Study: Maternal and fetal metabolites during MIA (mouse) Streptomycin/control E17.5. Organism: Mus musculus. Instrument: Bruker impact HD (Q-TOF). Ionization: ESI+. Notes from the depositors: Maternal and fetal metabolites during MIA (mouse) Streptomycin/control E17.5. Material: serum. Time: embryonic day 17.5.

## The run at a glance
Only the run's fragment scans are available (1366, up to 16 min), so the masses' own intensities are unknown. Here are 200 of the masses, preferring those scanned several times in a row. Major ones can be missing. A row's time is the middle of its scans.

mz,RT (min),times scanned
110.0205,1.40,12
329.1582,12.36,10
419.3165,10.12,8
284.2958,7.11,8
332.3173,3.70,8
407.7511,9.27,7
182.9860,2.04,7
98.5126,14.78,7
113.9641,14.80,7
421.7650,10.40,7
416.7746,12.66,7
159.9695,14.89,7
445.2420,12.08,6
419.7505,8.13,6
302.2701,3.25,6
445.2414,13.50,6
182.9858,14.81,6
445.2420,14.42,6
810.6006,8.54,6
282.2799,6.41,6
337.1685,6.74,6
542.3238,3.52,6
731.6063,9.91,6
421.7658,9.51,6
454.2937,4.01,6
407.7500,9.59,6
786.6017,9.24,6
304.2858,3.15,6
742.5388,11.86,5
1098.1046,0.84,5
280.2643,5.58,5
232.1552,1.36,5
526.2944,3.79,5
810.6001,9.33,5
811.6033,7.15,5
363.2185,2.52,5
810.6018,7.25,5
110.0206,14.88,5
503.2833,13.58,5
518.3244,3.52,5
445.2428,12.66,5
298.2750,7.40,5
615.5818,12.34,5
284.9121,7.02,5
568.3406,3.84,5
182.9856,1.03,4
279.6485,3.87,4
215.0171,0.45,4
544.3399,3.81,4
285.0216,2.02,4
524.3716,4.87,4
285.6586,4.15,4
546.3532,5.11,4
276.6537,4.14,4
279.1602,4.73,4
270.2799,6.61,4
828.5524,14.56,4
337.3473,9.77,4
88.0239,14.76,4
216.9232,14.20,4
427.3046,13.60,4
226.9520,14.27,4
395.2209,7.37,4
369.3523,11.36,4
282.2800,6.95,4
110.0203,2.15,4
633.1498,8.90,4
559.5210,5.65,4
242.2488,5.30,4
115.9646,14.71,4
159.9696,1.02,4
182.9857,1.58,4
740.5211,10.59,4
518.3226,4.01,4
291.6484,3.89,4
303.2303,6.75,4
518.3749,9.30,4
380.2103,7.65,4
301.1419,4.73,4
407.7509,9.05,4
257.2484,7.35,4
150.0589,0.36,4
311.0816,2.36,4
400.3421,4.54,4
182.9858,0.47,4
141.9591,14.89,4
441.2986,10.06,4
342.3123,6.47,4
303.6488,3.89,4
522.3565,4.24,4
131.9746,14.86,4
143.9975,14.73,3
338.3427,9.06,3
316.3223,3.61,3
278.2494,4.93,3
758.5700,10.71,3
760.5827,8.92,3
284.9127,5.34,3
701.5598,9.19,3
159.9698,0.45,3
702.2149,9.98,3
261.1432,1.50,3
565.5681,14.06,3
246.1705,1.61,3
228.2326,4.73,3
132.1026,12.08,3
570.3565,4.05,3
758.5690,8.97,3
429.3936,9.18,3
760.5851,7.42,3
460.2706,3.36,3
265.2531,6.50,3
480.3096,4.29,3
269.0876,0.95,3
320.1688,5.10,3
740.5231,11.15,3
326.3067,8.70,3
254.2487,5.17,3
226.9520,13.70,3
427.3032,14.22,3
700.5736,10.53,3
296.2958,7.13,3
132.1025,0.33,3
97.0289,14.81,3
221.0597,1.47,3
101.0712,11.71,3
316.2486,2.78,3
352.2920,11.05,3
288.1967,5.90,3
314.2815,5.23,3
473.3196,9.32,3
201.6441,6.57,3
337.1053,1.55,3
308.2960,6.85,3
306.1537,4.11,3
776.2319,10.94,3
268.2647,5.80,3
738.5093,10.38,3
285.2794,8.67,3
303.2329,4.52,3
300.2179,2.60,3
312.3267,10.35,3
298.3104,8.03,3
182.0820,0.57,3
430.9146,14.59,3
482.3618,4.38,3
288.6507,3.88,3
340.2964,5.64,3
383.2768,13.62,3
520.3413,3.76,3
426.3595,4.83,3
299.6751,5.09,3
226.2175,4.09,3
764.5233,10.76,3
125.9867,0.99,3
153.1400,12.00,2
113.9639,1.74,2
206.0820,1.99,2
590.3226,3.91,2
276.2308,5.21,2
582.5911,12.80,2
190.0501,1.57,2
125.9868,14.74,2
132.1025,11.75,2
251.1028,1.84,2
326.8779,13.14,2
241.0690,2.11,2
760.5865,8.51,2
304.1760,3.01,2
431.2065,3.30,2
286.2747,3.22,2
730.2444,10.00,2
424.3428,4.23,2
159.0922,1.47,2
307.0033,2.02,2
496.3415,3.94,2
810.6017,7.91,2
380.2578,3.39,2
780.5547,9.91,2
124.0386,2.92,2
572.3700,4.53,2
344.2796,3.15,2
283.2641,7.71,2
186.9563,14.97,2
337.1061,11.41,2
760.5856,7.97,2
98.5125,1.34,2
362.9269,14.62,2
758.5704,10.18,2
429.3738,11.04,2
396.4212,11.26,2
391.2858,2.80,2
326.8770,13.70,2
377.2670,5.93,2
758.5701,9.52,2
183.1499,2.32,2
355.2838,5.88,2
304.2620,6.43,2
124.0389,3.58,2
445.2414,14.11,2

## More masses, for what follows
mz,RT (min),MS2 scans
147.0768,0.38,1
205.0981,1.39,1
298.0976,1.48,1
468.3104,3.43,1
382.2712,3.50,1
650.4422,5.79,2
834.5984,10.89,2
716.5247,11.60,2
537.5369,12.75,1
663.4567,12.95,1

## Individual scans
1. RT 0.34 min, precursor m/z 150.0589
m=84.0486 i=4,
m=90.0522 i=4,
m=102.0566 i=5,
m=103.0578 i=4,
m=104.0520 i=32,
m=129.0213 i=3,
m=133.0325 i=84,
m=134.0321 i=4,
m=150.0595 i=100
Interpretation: Likely Methionine, CSCCC(N)C(=O)O (C5H11NO2S, [M+H]+). Estimated probability 0.83. Likely class: Carboxylic acids and derivatives. This scan alone may not settle the call.
Candidates for C5H11NO2S [M+H]+, with the chance of each: 0.83 Methionine, CSCCC(N)C(=O)O; 0.17 other
Peak formulas, by exact mass: 150.0595: C5H12NO2S+ (precursor); 133.0325: C5H9O2S+ loss of NH3; 104.0520: C4H10NS+ loss of CH2O2

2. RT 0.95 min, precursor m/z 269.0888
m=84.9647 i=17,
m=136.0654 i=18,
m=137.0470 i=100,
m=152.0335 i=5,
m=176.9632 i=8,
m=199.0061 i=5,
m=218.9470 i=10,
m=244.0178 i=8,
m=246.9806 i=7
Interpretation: Likely Inosine, O=c1nc[nH]c2c1ncn2C1OC(CO)C(O)C1O (C10H12N4O5, [M+H]+). Estimated probability 0.85. Likely class: Purine nucleosides. This scan alone may not settle the call.
Candidates for C10H12N4O5 [M+H]+, with the chance of each: 0.85 Inosine, O=c1nc[nH]c2c1ncn2C1OC(CO)C(O)C1O; 0.15 other
Peak formulas, by exact mass: 137.0470: C5H5N4O+ from *n1cnc2c(=O)nc[nH]c21

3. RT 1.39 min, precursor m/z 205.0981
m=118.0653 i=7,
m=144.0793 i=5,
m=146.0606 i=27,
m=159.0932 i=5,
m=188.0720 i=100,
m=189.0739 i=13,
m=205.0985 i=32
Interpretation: Neutral formula C11H12N2O2 ([M+H]+); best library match Tryptophan, SMILES NC(Cc1c[nH]c2ccccc12)C(=O)O. Alternative with the same formula: O=C(O)CNCc1c[nH]c2ccccc12.
Peak formulas, by exact mass: 205.0985: C11H13N2O2+ (precursor); 188.0720: C11H10NO2+ loss of NH3; 159.0932: C10H11N2+ loss of CH2O2; 146.0606: C9H8NO+ loss of C2H5NO; 118.0653: C8H8N+ loss of C3H5NO2

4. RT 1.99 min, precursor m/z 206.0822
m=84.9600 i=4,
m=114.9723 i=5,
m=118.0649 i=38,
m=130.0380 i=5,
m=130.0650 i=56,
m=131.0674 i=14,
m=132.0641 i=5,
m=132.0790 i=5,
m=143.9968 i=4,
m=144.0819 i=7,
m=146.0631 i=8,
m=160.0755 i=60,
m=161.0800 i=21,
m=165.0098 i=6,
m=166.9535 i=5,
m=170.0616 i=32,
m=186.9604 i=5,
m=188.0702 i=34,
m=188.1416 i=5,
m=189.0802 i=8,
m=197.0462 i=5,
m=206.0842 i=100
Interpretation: Tentative: Indolelactic acid (C11H11NO3, [M+H]+), O=C(O)C(O)Cc1c[nH]c2ccccc12, or a close isomer. Compound class: Organoheterocyclic compounds / Indoles and derivatives.
Peak formulas, by exact mass: 188.0702: C11H10NO2+ loss of H2O; 170.0616: C11H8NO+ loss of 2 H2O; 160.0755: C10H10NO+ loss of CH2O2; 144.0819: C10H10N+ loss of CH2O3; 130.0650: C9H8N+ loss of C2H4O3; 118.0649: C8H8N+ loss of C3H4O3

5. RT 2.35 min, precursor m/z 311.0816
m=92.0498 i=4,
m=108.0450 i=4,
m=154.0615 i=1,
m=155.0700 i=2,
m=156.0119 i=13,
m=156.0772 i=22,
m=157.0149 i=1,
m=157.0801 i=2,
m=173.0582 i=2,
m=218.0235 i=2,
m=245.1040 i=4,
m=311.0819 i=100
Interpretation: C12H14N4O4S, seen as [M+H]+. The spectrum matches Sulfadimethoxine, COc1cc(NS(=O)(=O)c2ccc(N)cc2)nc(OC)n1 (MSI level 2). Ambiguous: Sulfadoxine (COc1ncnc(NS(=O)(=O)c2ccc(N)cc2)c1OC) fits too. (Benzenoids > Benzene and substituted derivatives).
Peak formulas, by exact mass: 311.0819: C12H15N4O4S+ (precursor); 245.1040: C12H13N4O2+ loss of H2O2S; 218.0235: C6H8N3O4S+ loss of C6H7N; 156.0772: C6H10N3O2+; 156.0119: C6H6NO2S+; 155.0700: C8H11O3+; 154.0615: C6H8N3O2+; 108.0450: C6H6NO+; 92.0498: C6H6N+

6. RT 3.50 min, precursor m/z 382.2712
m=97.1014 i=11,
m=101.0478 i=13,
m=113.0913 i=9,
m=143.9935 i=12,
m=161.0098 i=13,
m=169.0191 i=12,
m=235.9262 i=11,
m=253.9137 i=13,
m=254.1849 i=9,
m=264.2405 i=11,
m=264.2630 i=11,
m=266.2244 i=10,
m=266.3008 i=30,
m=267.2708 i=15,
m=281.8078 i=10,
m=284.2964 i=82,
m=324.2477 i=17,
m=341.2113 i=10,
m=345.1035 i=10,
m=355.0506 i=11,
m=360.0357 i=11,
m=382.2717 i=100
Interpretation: A weak lead: SPBP 18:0;O2, C18H40NO5P, [M+H]+.

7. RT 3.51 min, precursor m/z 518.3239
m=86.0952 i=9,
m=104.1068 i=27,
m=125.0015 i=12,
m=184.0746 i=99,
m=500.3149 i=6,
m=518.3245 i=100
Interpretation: lysophosphatidylcholine; LPC 18:3; C26H48NO7P; [M+H]+.
Peak formulas, by exact mass: 518.3245: C26H49NO7P+ (precursor); 500.3149: C26H47NO6P+ loss of H2O; 184.0746: C5H15NO4P+; 104.1068: C5H14NO+

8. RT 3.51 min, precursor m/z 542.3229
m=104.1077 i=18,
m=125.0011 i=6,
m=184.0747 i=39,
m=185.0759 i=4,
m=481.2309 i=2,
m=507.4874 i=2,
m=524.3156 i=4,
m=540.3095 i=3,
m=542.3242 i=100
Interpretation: Lipid: LPC 20:5 (C28H48NO7P, [M+H]+).
Peak formulas, by exact mass: 542.3242: C28H49NO7P+ (precursor); 524.3156: C28H47NO6P+ loss of H2O; 125.0011: C2H6O4P+; 104.1077: C5H14NO+

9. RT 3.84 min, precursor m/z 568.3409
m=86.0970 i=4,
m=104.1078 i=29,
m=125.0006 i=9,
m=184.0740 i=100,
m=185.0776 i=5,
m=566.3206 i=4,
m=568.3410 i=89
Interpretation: lysophosphatidylcholine; LPC 22:6; C30H50NO7P; [M+H]+.
Peak formulas, by exact mass: 568.3410: C30H51NO7P+ (precursor); 184.0740: C5H15NO4P+; 125.0006: C2H6O4P+; 104.1078: C5H14NO+; 86.0970: C5H12N+

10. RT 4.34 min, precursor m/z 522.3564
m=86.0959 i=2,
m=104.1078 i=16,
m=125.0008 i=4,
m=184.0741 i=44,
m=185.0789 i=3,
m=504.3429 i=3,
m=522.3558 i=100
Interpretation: Level 3: LPC 18:1 | C26H52NO7P | [M+H]+.
Peak formulas, by exact mass: 522.3558: C26H53NO7P+ (precursor); 504.3429: C26H51NO6P+ loss of H2O; 184.0741: C5H15NO4P+; 125.0008: C2H6O4P+; 104.1078: C5H14NO+; 86.0959: C5H12N+

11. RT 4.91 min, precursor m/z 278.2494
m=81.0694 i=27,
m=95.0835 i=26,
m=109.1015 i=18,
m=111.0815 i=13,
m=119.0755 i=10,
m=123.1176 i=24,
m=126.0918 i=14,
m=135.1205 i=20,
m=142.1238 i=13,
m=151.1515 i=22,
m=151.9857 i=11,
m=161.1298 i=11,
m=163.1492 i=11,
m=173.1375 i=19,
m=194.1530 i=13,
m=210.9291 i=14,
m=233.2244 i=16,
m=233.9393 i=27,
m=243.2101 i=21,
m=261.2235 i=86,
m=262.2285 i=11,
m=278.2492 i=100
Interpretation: A weak lead: FA 18:3 amide, C18H31NO, [M+H]+. Estimated probability 0.64.
Peak formulas, by exact mass: 278.2492: C18H32NO+ (precursor); 261.2235: C18H29O+ loss of NH3; 243.2101: C18H27+ loss of H2O + NH3; 194.1530: C12H20NO+ loss of C6H12; 163.1492: C12H19+; 142.1238: C8H16NO+; 126.0918: C7H12NO+; 123.1176: C9H15+; 111.0815: C7H11O+; 109.1015: C8H13+; 81.0694: C6H9+

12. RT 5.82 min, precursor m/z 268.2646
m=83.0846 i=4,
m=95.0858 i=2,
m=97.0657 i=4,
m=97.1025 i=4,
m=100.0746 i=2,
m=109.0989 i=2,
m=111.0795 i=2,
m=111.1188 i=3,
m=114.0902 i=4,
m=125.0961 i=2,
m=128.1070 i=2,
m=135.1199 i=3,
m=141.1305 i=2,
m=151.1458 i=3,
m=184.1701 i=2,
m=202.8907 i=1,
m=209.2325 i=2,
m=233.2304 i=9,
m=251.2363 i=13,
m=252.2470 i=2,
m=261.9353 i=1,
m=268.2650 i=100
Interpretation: Likely the lipid FA 17:1 amide (C17H33NO, [M+H]+). Estimated probability 0.75.
Peak formulas, by exact mass: 268.2650: C17H34NO+ (precursor); 251.2363: C17H31O+ loss of NH3; 184.1701: C11H22NO+ loss of C6H12; 128.1070: C7H14NO+; 125.0961: C8H13O+; 111.0795: C7H11O+; 100.0746: C5H10NO+; 97.1025: C7H13+; 97.0657: C6H9O+; 95.0858: C7H11+; 83.0846: C6H11+

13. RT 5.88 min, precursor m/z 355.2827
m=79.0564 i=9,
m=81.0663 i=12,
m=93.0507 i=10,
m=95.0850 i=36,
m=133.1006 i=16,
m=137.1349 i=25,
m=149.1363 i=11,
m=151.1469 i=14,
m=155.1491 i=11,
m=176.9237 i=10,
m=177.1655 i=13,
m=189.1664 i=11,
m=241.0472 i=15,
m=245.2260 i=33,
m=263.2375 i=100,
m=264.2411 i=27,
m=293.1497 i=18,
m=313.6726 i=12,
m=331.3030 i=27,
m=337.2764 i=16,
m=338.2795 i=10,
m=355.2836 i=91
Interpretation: Likely the lipid MG 18:2 (C21H38O4, [M+H]+). Estimated probability 0.80.
Peak formulas, by exact mass: 355.2836: C21H39O4+ (precursor); 337.2764: C21H37O3+ loss of H2O; 263.2375: C18H31O+ loss of C3H8O3; 245.2260: C18H29+; 177.1655: C13H21+; 133.1006: C10H13+; 95.0850: C7H11+

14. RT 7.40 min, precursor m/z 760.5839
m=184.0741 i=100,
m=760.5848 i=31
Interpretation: phosphatidylcholine; PC 34:1; C42H82NO8P; [M+H]+.
Peak formulas, by exact mass: 760.5848: C42H83NO8P+ (precursor); 184.0741: C5H15NO4P+

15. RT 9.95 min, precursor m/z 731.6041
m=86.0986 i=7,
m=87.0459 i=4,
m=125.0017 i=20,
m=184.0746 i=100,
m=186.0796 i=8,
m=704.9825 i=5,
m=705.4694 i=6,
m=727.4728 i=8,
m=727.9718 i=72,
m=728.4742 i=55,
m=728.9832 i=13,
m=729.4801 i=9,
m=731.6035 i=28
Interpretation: Level 3: SM 36:1;O2 | C41H83N2O6P | [M+H]+.

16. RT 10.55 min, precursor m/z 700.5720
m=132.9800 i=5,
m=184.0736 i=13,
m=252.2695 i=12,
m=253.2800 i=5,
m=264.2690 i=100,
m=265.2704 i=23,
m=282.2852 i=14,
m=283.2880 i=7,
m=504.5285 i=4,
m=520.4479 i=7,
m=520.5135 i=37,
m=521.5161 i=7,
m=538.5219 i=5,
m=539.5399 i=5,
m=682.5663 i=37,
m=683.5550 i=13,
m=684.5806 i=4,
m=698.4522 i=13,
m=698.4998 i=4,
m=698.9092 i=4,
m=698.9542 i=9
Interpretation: Level 3: HexCer 18:1;O2/16:0 | C40H77NO8 | [M+H]+. Double-bond positions are not determined.
Peak formulas, by exact mass: 682.5663: C40H76NO7+ loss of H2O; 539.5399: C35H71O3+; 538.5219: C34H68NO3+; 520.5135: C34H66NO2+; 264.2690: C18H34N+; 252.2695: C17H34N+

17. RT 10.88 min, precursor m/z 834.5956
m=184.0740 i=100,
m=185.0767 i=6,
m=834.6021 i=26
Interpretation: [M+H]+ of PC 40:6, C48H84NO8P. Estimated probability 0.98.
Peak formulas, by exact mass: 834.6021: C48H85NO8P+ (precursor); 184.0740: C5H15NO4P+

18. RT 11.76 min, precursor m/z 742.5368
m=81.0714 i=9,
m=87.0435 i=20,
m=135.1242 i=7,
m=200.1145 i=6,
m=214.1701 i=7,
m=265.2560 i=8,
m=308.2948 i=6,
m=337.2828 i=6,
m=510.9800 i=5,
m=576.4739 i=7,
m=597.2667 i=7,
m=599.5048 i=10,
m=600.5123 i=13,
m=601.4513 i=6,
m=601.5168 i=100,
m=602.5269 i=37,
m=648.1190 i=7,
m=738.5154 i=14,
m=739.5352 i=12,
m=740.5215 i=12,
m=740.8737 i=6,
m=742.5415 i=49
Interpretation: [M+H]+ of PE 36:3, C41H76NO8P (rule-based lipid annotation).
Peak formulas, by exact mass: 742.5415: C41H77NO8P+ (precursor); 602.5269: C35H73NO4P+; 601.5168: C39H69O4+; 600.5123: C35H71NO4P+; 599.5048: C39H67O4+; 308.2948: C20H38NO+; 87.0435: C4H7O2+

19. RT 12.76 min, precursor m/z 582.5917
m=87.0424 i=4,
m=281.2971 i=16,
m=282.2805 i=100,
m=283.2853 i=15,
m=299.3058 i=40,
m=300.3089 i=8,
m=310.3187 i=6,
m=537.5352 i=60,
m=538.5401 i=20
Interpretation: [M+NH4]+ of C36H72N2O2; probably N-[2-(hexadecanoylamino)ethyl]octadecanamide, CCCCCCCCCCCCCCCCCC(=O)NCCNC(=O)CCCCCCCCCCCCCCC or a near isomer. Estimated probability 0.72.
Peak formulas, by exact mass: 537.5352: C34H69N2O2+ loss of C2H7N; 299.3058: C18H39N2O+; 282.2805: C18H36NO+; 281.2971: C18H37N2+

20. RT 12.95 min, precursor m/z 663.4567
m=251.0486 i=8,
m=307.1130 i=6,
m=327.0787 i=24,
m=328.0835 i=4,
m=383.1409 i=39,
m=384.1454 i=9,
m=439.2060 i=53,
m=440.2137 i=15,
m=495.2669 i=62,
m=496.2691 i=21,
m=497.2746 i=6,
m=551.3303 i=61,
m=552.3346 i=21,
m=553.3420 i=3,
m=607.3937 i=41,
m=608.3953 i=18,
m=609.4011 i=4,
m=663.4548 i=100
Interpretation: [M+H]+ of Tris(2,4-di-tert-butylphenyl)phosphate (C42H63O4P); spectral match. CC(C)(C)c1ccc(OP(=O)(Oc2ccc(C(C)(C)C)cc2C(C)(C)C)Oc2ccc(C(C)(C)C)cc2C(C)(C)C)c(C(C)(C)C)c1. Belongs to Organic acids and derivatives > Organic phosphoric acids and derivatives.
Peak formulas, by exact mass: 663.4548: C42H64O4P+ (precursor); 607.3937: C38H56O4P+ loss of C4H8; 551.3303: C34H48O4P+; 495.2669: C30H40O4P+; 439.2060: C26H32O4P+; 383.1409: C22H24O4P+

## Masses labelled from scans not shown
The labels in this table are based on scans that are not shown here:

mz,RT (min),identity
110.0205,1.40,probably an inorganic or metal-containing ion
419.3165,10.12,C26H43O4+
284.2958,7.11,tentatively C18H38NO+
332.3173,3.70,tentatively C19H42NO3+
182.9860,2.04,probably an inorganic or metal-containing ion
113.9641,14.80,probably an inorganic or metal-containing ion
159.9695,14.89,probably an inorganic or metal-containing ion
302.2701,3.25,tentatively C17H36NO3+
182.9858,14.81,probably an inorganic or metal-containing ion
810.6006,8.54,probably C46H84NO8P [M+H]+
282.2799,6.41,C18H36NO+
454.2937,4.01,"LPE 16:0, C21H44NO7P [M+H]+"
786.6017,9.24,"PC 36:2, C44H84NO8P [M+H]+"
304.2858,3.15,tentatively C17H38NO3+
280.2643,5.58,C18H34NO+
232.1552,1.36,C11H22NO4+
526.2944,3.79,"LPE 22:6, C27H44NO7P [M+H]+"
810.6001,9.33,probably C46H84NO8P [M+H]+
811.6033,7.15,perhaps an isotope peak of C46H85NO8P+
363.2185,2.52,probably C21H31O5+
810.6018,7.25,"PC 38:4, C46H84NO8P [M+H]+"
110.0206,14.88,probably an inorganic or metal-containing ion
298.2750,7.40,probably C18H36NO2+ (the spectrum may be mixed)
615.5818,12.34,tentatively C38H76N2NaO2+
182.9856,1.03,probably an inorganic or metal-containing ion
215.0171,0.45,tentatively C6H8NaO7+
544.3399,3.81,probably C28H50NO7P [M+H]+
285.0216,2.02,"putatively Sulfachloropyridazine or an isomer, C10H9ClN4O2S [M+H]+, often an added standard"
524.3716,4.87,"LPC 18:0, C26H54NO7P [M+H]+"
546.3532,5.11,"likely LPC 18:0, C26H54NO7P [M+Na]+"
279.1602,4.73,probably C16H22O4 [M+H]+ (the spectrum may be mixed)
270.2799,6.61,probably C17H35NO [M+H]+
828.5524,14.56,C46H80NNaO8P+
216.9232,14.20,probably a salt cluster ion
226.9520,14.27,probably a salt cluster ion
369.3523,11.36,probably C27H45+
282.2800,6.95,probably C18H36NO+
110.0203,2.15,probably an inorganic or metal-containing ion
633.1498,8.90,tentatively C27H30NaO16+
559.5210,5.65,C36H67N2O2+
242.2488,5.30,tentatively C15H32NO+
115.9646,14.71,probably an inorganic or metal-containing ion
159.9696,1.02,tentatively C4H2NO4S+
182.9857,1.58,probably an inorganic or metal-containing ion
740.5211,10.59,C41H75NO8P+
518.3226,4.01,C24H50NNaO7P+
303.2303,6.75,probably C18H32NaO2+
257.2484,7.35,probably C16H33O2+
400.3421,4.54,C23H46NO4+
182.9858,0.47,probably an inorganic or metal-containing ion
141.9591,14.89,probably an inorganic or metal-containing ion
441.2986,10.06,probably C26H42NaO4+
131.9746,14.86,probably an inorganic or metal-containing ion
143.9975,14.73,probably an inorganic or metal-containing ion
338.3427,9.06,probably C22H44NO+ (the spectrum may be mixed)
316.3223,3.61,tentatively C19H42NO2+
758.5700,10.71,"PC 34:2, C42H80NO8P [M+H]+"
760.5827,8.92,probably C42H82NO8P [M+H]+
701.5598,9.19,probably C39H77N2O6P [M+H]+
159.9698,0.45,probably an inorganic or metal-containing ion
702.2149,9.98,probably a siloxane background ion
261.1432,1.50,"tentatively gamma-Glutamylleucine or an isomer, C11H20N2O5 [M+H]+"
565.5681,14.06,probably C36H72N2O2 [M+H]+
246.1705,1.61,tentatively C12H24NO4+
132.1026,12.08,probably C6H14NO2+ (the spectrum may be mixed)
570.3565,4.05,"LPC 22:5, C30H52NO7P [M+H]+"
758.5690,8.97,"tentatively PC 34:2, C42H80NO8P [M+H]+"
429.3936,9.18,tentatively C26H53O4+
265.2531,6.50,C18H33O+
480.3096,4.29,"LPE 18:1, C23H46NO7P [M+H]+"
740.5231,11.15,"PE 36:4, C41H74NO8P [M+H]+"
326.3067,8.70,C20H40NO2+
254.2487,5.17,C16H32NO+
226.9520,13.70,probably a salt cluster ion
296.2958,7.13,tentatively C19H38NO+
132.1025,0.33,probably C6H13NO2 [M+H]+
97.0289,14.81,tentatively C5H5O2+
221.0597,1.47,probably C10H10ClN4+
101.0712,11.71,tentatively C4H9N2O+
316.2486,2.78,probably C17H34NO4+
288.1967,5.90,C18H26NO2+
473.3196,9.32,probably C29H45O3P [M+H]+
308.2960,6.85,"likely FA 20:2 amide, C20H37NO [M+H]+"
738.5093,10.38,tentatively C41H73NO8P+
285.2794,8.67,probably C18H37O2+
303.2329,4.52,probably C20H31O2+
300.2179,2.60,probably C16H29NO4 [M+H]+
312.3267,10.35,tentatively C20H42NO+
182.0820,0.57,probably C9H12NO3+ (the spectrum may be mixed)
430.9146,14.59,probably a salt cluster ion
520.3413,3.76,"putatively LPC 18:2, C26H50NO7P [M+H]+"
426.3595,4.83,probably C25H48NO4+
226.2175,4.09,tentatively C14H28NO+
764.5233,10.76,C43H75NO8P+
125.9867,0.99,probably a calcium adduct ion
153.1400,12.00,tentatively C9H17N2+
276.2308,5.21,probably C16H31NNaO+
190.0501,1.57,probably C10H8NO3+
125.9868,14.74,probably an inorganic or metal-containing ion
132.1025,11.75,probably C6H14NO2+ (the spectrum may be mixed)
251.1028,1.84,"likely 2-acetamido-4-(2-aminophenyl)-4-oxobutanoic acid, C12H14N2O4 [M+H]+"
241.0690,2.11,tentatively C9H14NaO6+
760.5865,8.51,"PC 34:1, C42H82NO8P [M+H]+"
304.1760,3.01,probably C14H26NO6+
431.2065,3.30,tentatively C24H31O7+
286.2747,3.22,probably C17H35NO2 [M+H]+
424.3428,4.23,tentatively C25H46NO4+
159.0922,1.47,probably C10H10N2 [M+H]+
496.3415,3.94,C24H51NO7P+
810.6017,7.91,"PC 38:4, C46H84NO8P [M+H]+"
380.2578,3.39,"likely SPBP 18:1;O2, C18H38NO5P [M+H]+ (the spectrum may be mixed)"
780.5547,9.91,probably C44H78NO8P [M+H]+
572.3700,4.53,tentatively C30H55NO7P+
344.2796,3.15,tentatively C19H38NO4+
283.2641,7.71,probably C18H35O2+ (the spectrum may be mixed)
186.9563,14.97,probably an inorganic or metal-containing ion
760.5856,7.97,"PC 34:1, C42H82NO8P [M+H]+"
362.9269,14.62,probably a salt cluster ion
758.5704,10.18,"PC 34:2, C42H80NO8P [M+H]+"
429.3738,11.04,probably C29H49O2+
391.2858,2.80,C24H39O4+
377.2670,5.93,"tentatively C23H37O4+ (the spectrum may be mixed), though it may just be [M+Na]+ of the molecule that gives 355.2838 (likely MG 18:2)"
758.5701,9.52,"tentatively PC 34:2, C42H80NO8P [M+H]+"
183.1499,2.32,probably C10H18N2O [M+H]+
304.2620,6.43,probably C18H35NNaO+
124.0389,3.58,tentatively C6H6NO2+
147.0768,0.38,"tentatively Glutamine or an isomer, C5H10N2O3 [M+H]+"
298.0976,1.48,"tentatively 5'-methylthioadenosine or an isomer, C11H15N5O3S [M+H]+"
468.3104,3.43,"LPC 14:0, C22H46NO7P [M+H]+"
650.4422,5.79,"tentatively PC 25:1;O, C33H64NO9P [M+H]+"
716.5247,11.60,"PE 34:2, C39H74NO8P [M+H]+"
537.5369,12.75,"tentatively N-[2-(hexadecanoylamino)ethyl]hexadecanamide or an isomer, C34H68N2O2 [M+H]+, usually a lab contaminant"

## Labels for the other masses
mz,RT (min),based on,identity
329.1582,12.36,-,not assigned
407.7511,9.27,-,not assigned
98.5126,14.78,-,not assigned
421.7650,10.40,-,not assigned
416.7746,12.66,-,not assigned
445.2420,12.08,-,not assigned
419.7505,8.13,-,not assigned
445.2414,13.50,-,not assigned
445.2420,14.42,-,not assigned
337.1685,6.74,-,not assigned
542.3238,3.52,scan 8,"LPC 20:5, C28H48NO7P [M+H]+"
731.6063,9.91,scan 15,"SM 36:1;O2, C41H83N2O6P [M+H]+"
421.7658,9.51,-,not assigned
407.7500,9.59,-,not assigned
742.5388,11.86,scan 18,"PE 36:3, C41H76NO8P [M+H]+"
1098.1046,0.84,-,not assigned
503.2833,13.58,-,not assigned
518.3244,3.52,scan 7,"LPC 18:3, C26H48NO7P [M+H]+"
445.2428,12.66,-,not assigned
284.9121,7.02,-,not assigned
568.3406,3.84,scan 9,"LPC 22:6, C30H50NO7P [M+H]+"
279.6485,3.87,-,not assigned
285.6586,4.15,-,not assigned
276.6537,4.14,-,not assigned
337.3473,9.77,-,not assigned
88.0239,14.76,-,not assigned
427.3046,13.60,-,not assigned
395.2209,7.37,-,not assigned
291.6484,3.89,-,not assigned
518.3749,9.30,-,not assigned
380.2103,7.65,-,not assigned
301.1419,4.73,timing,probably [M+Na]+ of the molecule that gives 279.1602 (C16H22O4)
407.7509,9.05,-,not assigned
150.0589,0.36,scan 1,"likely Methionine, C5H11NO2S [M+H]+"
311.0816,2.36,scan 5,"putatively Sulfadimethoxine or an isomer, C12H14N4O4S [M+H]+, often an added standard"
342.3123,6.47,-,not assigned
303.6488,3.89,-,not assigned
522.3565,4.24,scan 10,"LPC 18:1, C26H52NO7P [M+H]+"
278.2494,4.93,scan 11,"tentatively FA 18:3 amide, C18H31NO [M+H]+"
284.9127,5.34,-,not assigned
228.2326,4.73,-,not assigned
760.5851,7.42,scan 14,"PC 34:1, C42H82NO8P [M+H]+"
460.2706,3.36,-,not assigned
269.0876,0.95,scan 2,"likely Inosine, C10H12N4O5 [M+H]+"
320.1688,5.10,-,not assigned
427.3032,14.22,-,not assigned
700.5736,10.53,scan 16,"HexCer 18:1;O2/16:0, C40H77NO8 [M+H]+"
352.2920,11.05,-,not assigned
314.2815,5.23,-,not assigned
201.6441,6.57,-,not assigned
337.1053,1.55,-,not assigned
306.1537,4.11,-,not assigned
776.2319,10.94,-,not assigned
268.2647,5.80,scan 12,"likely FA 17:1 amide, C17H33NO [M+H]+"
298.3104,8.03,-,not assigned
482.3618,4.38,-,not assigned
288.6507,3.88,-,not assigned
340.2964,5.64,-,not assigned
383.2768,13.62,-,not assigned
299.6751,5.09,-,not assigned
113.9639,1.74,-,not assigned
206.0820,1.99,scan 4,"tentatively Indolelactic acid or an isomer, C11H11NO3 [M+H]+"
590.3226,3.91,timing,probably [M+Na]+ of the molecule that gives 568.3406 (LPC 22:6)
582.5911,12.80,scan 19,"likely N-[2-(hexadecanoylamino)ethyl]octadecanamide or an isomer, C36H72N2O2 [M+NH4]+, usually a lab contaminant"
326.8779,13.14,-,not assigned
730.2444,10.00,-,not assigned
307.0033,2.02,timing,"probably [M+Na]+ of the molecule that gives 285.0216 (putatively Sulfachloropyridazine or an isomer), often an added standard"
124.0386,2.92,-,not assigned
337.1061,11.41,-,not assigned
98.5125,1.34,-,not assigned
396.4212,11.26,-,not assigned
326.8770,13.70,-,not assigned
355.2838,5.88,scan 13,"likely MG 18:2, C21H38O4 [M+H]+"
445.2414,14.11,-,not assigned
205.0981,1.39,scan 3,"putatively Tryptophan or an isomer, C11H12N2O2 [M+H]+"
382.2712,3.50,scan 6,"tentatively SPBP 18:0;O2, C18H40NO5P [M+H]+"
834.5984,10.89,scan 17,"PC 40:6, C48H84NO8P [M+H]+"
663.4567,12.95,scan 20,"putatively Tris(2,4-di-tert-butylphenyl)phosphate, C42H63O4P [M+H]+, usually a lab contaminant"

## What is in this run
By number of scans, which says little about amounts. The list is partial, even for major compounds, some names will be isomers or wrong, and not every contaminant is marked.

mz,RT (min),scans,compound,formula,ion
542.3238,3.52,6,LPC 20:5,C28H48NO7P,[M+H]+
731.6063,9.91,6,SM 36:1;O2,C41H83N2O6P,[M+H]+
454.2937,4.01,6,LPE 16:0,C21H44NO7P,[M+H]+
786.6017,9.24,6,PC 36:2,C44H84NO8P,[M+H]+
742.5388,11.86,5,PE 36:3,C41H76NO8P,[M+H]+
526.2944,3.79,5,LPE 22:6,C27H44NO7P,[M+H]+
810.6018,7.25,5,PC 38:4,C46H84NO8P,[M+H]+
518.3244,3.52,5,LPC 18:3,C26H48NO7P,[M+H]+
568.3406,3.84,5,LPC 22:6,C30H50NO7P,[M+H]+
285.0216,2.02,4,"putatively Sulfachloropyridazine or an isomer, often an added standard",C10H9ClN4O2S,[M+H]+
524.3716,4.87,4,LPC 18:0,C26H54NO7P,[M+H]+
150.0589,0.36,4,likely Methionine,C5H11NO2S,[M+H]+
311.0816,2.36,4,"putatively Sulfadimethoxine or an isomer, often an added standard",C12H14N4O4S,[M+H]+
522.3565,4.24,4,LPC 18:1,C26H52NO7P,[M+H]+
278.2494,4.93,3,tentatively FA 18:3 amide,C18H31NO,[M+H]+
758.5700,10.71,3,PC 34:2,C42H80NO8P,[M+H]+
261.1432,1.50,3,tentatively gamma-Glutamylleucine or an isomer,C11H20N2O5,[M+H]+
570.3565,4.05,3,LPC 22:5,C30H52NO7P,[M+H]+
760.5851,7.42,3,PC 34:1,C42H82NO8P,[M+H]+
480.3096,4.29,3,LPE 18:1,C23H46NO7P,[M+H]+
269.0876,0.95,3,likely Inosine,C10H12N4O5,[M+H]+
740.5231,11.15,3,PE 36:4,C41H74NO8P,[M+H]+
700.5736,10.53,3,HexCer 18:1;O2/16:0,C40H77NO8,[M+H]+
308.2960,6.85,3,likely FA 20:2 amide,C20H37NO,[M+H]+
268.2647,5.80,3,likely FA 17:1 amide,C17H33NO,[M+H]+
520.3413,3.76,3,putatively LPC 18:2,C26H50NO7P,[M+H]+
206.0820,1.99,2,tentatively Indolelactic acid or an isomer,C11H11NO3,[M+H]+
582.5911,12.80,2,"likely N-[2-(hexadecanoylamino)ethyl]octadecanamide or an isomer, usually a lab contaminant",C36H72N2O2,[M+NH4]+
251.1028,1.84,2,likely 2-acetamido-4-(2-aminophenyl)-4-oxobutanoic acid,C12H14N2O4,[M+H]+
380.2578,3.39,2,likely SPBP 18:1;O2 (the spectrum may be mixed),C18H38NO5P,[M+H]+
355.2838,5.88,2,likely MG 18:2,C21H38O4,[M+H]+
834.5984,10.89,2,PC 40:6,C48H84NO8P,[M+H]+
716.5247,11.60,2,PE 34:2,C39H74NO8P,[M+H]+
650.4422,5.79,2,tentatively PC 25:1;O,C33H64NO9P,[M+H]+
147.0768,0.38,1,tentatively Glutamine or an isomer,C5H10N2O3,[M+H]+
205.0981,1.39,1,putatively Tryptophan or an isomer,C11H12N2O2,[M+H]+
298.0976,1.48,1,tentatively 5'-methylthioadenosine or an isomer,C11H15N5O3S,[M+H]+
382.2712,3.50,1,tentatively SPBP 18:0;O2,C18H40NO5P,[M+H]+
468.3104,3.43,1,LPC 14:0,C22H46NO7P,[M+H]+
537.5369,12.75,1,"tentatively N-[2-(hexadecanoylamino)ethyl]hexadecanamide or an isomer, usually a lab contaminant",C34H68N2O2,[M+H]+
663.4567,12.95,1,"putatively Tris(2,4-di-tert-butylphenyl)phosphate, usually a lab contaminant",C42H63O4P,[M+H]+